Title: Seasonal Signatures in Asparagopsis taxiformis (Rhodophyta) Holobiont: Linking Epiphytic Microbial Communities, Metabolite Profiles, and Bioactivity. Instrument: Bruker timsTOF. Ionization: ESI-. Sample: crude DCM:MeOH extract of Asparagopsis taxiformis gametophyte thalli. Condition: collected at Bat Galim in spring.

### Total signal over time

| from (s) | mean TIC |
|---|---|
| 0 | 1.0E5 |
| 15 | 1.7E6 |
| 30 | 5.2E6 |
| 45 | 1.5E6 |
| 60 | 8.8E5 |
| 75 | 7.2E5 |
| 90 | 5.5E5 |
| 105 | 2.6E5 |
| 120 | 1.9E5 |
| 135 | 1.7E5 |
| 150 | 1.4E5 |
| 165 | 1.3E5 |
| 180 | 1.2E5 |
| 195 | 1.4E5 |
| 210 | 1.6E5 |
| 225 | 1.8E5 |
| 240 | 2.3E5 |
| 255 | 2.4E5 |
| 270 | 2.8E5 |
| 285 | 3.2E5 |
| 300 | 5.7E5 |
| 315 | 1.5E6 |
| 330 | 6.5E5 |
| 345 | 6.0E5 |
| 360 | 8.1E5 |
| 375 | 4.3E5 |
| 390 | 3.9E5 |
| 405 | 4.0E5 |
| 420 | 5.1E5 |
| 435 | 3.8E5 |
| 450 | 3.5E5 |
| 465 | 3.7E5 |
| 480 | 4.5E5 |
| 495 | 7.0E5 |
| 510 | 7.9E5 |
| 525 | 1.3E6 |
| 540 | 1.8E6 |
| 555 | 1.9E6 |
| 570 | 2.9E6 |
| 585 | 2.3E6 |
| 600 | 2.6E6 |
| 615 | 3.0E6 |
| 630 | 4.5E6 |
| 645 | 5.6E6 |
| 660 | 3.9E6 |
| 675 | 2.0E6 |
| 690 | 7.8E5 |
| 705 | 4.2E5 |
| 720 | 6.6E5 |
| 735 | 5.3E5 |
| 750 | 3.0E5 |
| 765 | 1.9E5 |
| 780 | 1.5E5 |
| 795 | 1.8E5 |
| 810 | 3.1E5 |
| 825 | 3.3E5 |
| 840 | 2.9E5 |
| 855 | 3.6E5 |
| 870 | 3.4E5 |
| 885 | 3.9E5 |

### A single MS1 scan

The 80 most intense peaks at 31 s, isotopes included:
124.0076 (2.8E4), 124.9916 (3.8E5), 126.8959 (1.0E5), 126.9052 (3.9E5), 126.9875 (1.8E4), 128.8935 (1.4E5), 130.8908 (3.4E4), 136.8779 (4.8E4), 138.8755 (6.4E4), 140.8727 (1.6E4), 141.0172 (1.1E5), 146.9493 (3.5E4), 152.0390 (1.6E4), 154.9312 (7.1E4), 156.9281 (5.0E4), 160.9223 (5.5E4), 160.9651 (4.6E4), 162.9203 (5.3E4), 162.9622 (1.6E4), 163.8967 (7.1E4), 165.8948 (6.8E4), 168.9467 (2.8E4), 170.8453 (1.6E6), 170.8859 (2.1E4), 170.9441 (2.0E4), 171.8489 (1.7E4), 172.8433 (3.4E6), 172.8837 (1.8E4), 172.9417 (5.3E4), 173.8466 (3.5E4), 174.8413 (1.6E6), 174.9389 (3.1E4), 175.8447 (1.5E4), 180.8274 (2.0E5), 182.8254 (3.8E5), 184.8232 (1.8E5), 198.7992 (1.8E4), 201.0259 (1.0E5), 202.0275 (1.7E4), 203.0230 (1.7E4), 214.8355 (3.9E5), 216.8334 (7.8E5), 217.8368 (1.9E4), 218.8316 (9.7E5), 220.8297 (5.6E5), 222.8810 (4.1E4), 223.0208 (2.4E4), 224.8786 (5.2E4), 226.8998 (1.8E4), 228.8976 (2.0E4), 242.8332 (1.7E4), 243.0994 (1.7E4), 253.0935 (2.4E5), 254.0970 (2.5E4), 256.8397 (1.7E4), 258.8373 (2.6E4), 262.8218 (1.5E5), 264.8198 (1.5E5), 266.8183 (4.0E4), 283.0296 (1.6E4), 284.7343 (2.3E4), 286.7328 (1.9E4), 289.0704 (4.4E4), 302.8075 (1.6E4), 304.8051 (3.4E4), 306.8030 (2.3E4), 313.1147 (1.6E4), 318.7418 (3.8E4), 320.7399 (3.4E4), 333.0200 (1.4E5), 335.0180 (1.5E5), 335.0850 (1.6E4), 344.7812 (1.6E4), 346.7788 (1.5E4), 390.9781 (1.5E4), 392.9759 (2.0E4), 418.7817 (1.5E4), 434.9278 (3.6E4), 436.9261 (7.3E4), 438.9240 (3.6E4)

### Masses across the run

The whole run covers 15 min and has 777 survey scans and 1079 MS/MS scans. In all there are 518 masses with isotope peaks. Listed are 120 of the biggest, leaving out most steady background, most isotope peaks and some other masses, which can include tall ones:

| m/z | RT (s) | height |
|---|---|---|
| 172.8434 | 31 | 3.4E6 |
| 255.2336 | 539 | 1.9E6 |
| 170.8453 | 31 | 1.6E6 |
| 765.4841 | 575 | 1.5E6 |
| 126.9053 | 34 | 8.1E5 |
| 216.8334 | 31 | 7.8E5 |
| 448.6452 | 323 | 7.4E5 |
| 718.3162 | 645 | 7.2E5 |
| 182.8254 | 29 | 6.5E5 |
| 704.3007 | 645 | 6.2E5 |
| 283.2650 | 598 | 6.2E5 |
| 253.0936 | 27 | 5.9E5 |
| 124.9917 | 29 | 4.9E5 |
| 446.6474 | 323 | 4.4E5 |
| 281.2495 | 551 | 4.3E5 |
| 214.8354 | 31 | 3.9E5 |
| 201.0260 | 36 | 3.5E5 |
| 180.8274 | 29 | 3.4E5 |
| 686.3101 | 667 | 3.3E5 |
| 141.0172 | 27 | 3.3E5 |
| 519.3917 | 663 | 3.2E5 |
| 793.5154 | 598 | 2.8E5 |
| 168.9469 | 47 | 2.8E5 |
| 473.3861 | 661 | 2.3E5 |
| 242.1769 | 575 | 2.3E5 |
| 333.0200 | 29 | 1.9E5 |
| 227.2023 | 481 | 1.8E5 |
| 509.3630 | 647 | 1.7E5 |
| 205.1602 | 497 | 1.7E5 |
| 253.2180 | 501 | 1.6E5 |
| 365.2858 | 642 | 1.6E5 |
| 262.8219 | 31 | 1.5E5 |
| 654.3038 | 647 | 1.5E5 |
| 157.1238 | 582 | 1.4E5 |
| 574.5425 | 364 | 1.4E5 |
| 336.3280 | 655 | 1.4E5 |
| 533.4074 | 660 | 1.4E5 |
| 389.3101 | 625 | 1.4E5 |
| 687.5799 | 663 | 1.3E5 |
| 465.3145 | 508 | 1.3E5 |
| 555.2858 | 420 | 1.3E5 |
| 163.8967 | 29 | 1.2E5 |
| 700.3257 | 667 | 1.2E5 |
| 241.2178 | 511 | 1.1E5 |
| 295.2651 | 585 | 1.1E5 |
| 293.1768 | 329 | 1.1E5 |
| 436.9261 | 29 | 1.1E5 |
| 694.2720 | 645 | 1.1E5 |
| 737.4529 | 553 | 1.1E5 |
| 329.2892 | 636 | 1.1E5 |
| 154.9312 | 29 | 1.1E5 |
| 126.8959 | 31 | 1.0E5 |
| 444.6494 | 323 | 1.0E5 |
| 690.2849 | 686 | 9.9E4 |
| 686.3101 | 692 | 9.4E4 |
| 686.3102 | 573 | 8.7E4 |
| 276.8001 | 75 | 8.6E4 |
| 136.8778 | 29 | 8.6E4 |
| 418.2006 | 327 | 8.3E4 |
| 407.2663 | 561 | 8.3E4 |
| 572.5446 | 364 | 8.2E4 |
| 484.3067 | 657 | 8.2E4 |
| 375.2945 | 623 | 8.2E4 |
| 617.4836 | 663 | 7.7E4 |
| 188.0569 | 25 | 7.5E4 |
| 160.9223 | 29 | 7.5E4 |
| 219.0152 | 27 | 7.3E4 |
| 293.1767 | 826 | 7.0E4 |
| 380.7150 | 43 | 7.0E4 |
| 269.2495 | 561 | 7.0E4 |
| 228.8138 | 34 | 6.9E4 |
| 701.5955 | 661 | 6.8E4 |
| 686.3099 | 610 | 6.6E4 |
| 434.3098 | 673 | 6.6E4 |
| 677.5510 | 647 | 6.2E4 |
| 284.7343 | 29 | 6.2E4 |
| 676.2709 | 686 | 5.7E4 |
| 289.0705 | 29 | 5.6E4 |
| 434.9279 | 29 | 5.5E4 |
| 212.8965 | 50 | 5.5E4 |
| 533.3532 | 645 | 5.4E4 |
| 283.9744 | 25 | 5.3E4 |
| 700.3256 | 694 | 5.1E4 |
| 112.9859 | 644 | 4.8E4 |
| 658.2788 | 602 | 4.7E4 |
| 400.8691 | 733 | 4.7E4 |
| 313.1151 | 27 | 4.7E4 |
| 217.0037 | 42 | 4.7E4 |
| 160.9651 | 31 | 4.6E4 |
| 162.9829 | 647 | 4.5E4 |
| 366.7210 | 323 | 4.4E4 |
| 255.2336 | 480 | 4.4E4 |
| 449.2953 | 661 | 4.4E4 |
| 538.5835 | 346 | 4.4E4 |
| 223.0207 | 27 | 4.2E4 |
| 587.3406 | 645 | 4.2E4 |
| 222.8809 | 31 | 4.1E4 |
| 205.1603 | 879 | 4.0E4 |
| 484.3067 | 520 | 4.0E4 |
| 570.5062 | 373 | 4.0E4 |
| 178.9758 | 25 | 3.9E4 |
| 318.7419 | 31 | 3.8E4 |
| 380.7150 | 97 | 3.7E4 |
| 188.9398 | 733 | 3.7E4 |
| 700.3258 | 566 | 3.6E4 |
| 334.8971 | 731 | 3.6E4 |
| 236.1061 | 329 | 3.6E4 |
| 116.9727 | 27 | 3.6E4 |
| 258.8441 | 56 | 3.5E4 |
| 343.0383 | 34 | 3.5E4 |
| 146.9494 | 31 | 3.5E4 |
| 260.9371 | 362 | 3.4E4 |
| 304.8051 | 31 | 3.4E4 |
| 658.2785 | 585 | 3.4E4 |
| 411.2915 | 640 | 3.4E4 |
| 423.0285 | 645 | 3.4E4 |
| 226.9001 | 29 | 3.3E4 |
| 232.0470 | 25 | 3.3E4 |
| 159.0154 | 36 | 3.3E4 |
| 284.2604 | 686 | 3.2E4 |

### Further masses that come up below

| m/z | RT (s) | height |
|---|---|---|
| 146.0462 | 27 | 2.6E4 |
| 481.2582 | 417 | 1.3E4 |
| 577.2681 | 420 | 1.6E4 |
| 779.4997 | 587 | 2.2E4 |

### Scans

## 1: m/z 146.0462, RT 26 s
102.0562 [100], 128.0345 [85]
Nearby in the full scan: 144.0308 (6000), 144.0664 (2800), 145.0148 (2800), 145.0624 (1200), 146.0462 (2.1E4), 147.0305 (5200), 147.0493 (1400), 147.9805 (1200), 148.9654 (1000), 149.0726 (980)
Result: C5H9NO4, seen as [M-H]-; assigned to glutamic acid, NC(CCC(=O)O)C(=O)O. (p = 0.96). Class: Carboxylic acids and derivatives.
Chance of each structure for C5H9NO4 [M-H]-:
  glutamic acid, NC(CCC(=O)O)C(=O)O, p=0.96
  something else, p=0.04
Fragment ions:
  102.0562 = C4H8NO2- (loss of CO2)
  128.0345 = C5H6NO3- (loss of H2O)

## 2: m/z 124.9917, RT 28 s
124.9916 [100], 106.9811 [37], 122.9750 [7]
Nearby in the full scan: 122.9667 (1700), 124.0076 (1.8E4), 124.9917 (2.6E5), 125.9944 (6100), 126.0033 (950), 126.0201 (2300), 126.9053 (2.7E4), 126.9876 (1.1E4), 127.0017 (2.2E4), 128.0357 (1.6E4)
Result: Likely formula C2H6O4S ([M-H]-, ion C2H5O4S-). (p = 0.98).
Chance of each structure for C2H6O4S [M-H]-:
  Isethionic acid, O=S(=O)(O)CCO, p=0.50
  1-hydroxyethane-1-sulfonic acid, CC(O)S(=O)(=O)O, p=0.05
  something else, p=0.45
Fragment ions:
  106.9811 = C2H3O3S- (loss of H2O)
  124.9916 = C2H5O4S- precursor

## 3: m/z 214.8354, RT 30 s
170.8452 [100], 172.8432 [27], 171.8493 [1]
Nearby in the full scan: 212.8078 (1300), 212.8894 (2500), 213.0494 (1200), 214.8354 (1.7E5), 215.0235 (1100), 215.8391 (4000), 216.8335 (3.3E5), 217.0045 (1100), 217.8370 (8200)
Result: [M-H]- of C2H2Br2O2, probably Dibromoacetic acid, O=C(O)C(Br)Br. (p = 0.81).
Chance of each structure for C2H2Br2O2 [M-H]-:
  Dibromoacetic acid, O=C(O)C(Br)Br, p=0.81
  something else, p=0.19
Fragment ions:
  170.8452 = CHBr2- (loss of CO2)

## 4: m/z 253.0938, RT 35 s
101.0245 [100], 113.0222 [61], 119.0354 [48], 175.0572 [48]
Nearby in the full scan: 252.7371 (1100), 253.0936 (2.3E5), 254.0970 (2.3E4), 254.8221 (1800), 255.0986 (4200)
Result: Likely formula C7H14O6 ([M+CH3COO]-, ion C9H17O8-). (p = 0.89).
Fragment ions:
  101.0245 = C4H5O3- (loss of C5H12O5)
  119.0354 = C4H7O4- (loss of C5H10O4)

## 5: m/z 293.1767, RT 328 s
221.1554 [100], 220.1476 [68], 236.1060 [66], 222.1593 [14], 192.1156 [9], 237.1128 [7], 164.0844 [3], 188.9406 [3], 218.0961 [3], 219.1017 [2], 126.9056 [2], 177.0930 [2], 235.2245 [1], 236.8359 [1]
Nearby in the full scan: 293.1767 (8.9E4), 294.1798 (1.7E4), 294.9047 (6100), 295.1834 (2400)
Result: [M-H]- of C17H26O4; a weak lead is CC(C)(C)C1=CC(O)(CCC(=O)O)C=C(C(C)(C)C)C1=O or something close to it. (p = 0.51).
Chance of each structure for C17H26O4 [M-H]-:
  CC(C)(C)C1=CC(O)(CCC(=O)O)C=C(C(C)(C)C)C1=O, p=0.44
  2-(3,5-ditert-butyl-4-hydroxyphenoxy)propanoic acid, CC(Oc1cc(C(C)(C)C)c(O)c(C(C)(C)C)c1)C(=O)O, p=0.10
  something else, p=0.46
Fragment ions:
  220.1476 = C14H20O2-•
  221.1554 = C14H21O2- (loss of C3H4O2)
  236.1060 = C13H16O4-•
  237.1128 = C13H17O4- (loss of C4H8)

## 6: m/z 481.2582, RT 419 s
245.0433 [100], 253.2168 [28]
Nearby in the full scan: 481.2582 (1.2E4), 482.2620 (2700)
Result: A weak lead: LPG 16:1, C22H43O9P, [M-H]-. (p = 0.82).
Fragment ions:
  245.0433 = C6H14O8P-
  253.2168 = C16H29O2-

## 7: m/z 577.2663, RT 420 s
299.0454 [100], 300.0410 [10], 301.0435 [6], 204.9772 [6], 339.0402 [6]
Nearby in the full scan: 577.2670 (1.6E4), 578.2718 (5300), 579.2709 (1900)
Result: A weak lead: SQMG 16:0, C25H48O11S, [M+Na-2H]-. Another ion of the same compound would help confirm this. (p = 0.67).
Fragment ions:
  299.0454 = C9H15O9S-
  339.0402 = C11H15O10S-

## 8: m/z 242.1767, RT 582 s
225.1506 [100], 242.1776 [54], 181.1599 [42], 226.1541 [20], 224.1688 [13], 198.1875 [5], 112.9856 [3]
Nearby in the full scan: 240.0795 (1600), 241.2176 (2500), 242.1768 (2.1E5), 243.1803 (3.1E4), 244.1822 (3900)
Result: Likely formula C13H25NO3 ([M-H]-, ion C13H24NO3-). (p = 0.99). Class: Fatty Acyls.
Chance of each structure for C13H25NO3 [M-H]-:
  13-amino-13-oxotridecanoic acid, NC(=O)CCCCCCCCCCCC(=O)O (in silico), p=0.18
  something else, p=0.82
Fragment ions:
  181.1599 = C12H21O- (loss of CH3NO2)
  225.1506 = C13H21O3- (loss of NH3)
  242.1776 = C13H24NO3- precursor

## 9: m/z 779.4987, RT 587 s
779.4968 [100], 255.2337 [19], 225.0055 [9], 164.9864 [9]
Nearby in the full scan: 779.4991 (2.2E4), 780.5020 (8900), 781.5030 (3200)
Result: Probably SQDG 31:0, C40H76O12S, as [M-H]-. (p = 0.81).
Fragment ions:
  164.9864 = C4H5O5S-
  255.2337 = C16H31O2-
  779.4968 = C40H75O12S- precursor

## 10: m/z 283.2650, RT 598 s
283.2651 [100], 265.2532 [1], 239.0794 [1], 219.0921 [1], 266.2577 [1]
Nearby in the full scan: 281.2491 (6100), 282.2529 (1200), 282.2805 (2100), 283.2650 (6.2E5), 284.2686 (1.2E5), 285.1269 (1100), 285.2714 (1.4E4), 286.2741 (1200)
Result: Likely formula C18H36O2 ([M-H]-, ion C18H35O2-).

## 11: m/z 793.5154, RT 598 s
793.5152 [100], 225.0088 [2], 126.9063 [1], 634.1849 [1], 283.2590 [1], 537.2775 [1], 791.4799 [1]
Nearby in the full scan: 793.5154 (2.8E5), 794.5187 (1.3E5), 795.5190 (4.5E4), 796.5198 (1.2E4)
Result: Level 3: SQDG 32:0 | C41H78O12S | [M-H]-.

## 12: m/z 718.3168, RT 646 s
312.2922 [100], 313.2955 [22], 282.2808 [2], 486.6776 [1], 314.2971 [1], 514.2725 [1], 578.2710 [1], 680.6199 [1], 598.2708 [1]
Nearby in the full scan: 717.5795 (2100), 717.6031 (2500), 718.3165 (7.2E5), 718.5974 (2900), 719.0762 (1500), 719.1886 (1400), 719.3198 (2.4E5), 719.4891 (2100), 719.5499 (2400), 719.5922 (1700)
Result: Formula only (level 4): C37H43F2N7O6, [M-H]-.

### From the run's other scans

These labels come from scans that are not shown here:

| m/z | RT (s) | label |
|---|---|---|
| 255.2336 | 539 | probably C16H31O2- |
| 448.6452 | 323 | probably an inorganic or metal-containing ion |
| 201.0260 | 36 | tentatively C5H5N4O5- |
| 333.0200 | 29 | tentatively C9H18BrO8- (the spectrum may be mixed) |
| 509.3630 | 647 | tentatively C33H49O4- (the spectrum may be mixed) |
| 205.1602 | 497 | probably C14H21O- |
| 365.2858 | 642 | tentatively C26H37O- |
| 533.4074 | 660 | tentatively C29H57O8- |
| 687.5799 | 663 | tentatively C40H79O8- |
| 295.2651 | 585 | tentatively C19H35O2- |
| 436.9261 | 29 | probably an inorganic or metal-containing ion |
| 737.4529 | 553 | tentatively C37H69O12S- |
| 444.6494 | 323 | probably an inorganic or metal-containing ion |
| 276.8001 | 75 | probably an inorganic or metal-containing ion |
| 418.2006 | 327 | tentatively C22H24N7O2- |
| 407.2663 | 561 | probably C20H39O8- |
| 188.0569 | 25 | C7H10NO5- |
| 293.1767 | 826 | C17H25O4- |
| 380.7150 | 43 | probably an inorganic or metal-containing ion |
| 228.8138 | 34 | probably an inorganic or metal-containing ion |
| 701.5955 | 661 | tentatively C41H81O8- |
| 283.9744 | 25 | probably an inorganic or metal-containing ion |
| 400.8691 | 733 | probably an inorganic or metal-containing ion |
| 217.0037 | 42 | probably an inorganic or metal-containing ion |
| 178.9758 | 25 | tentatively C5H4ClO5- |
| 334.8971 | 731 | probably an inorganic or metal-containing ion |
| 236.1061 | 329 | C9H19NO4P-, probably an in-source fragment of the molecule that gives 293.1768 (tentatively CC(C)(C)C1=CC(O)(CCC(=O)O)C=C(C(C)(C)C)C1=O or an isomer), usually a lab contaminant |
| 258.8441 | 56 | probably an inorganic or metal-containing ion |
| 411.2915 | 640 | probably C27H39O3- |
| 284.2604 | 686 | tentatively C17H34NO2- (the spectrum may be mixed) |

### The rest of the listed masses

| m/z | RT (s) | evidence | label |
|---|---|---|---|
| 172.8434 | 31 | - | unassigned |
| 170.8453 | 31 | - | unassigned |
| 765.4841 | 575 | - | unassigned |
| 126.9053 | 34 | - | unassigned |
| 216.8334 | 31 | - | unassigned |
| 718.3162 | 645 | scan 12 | probably C37H43F2N7O6 [M-H]- |
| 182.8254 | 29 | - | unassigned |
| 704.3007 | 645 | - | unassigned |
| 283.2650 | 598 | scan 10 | probably C18H36O2 [M-H]- |
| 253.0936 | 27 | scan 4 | probably C7H14O6 [M+CH3COO]- |
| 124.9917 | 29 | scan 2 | probably C2H6O4S [M-H]- |
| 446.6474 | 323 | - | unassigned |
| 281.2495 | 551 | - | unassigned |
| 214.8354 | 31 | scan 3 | likely Dibromoacetic acid, C2H2Br2O2 [M-H]- |
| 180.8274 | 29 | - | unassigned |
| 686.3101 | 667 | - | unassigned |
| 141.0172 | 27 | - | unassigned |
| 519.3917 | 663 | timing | probably [M+HCOO]- of the molecule that gives 533.4074 (tentatively C27H54O6) |
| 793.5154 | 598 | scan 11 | SQDG 32:0, C41H78O12S [M-H]- |
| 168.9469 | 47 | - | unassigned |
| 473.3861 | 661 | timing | probably [M-H]- of the molecule that gives 533.4074 (tentatively C27H54O6) |
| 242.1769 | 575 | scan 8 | probably C13H25NO3 [M-H]- |
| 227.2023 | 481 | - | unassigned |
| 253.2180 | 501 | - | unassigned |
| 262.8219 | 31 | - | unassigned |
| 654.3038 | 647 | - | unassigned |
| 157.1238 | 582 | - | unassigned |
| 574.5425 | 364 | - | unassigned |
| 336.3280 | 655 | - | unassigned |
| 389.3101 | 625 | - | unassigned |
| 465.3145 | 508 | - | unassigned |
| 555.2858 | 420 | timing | probably [M-H]- of the molecule that gives 577.2681 (tentatively SQMG 16:0) |
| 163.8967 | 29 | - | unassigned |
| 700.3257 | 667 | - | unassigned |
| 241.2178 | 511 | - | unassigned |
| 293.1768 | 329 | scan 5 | tentatively CC(C)(C)C1=CC(O)(CCC(=O)O)C=C(C(C)(C)C)C1=O or an isomer, C17H26O4 [M-H]-, usually a lab contaminant |
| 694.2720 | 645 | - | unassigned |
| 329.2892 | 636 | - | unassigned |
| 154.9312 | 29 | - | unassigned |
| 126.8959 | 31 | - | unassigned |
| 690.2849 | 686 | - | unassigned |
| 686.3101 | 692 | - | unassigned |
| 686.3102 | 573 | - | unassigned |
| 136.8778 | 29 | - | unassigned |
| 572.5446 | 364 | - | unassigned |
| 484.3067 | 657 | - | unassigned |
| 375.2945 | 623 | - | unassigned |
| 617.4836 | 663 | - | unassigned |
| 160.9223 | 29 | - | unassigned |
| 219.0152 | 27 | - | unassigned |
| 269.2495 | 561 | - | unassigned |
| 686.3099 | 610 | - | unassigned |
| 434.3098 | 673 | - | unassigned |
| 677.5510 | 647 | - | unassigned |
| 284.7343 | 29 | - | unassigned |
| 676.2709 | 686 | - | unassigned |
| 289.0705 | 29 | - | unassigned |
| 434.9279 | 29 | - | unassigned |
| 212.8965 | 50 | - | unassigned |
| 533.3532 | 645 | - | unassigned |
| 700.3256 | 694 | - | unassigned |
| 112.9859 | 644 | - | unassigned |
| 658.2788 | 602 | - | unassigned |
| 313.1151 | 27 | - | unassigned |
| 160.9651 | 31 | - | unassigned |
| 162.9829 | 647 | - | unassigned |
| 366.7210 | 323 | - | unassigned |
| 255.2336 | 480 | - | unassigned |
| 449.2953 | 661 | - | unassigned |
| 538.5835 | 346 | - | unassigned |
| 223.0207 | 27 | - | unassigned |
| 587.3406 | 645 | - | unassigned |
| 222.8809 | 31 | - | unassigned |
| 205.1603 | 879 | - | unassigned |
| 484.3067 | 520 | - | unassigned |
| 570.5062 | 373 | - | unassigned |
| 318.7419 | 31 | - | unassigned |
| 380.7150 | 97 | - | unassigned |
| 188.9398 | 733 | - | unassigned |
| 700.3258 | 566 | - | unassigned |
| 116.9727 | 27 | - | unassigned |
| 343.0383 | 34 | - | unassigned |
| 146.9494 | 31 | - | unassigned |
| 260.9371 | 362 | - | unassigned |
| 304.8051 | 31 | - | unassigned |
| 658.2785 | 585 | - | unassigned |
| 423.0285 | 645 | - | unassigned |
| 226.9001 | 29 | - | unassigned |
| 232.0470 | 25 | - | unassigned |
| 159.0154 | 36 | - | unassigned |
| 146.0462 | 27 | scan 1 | glutamic acid, C5H9NO4 [M-H]- |
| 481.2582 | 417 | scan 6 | tentatively LPG 16:1, C22H43O9P [M-H]- |
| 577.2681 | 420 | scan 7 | tentatively SQMG 16:0, C25H48O11S [M+Na-2H]- |
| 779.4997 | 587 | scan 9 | likely SQDG 31:0, C40H76O12S [M-H]- |

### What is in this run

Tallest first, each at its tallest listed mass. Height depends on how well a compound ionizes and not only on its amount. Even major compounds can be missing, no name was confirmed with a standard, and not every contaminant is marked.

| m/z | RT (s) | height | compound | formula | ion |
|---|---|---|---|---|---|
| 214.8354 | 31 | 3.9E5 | likely Dibromoacetic acid | C2H2Br2O2 | [M-H]- |
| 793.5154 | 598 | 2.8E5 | SQDG 32:0 | C41H78O12S | [M-H]- |
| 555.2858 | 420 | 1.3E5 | tentatively SQMG 16:0 | C25H48O11S | probably [M-H]- |
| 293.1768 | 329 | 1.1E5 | tentatively CC(C)(C)C1=CC(O)(CCC(=O)O)C=C(C(C)(C)C)C1=O or an isomer, usually a lab contaminant | C17H26O4 | [M-H]- |
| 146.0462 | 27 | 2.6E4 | glutamic acid | C5H9NO4 | [M-H]- |
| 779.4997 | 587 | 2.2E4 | likely SQDG 31:0 | C40H76O12S | [M-H]- |
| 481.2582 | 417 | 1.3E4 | tentatively LPG 16:1 | C22H43O9P | [M-H]- |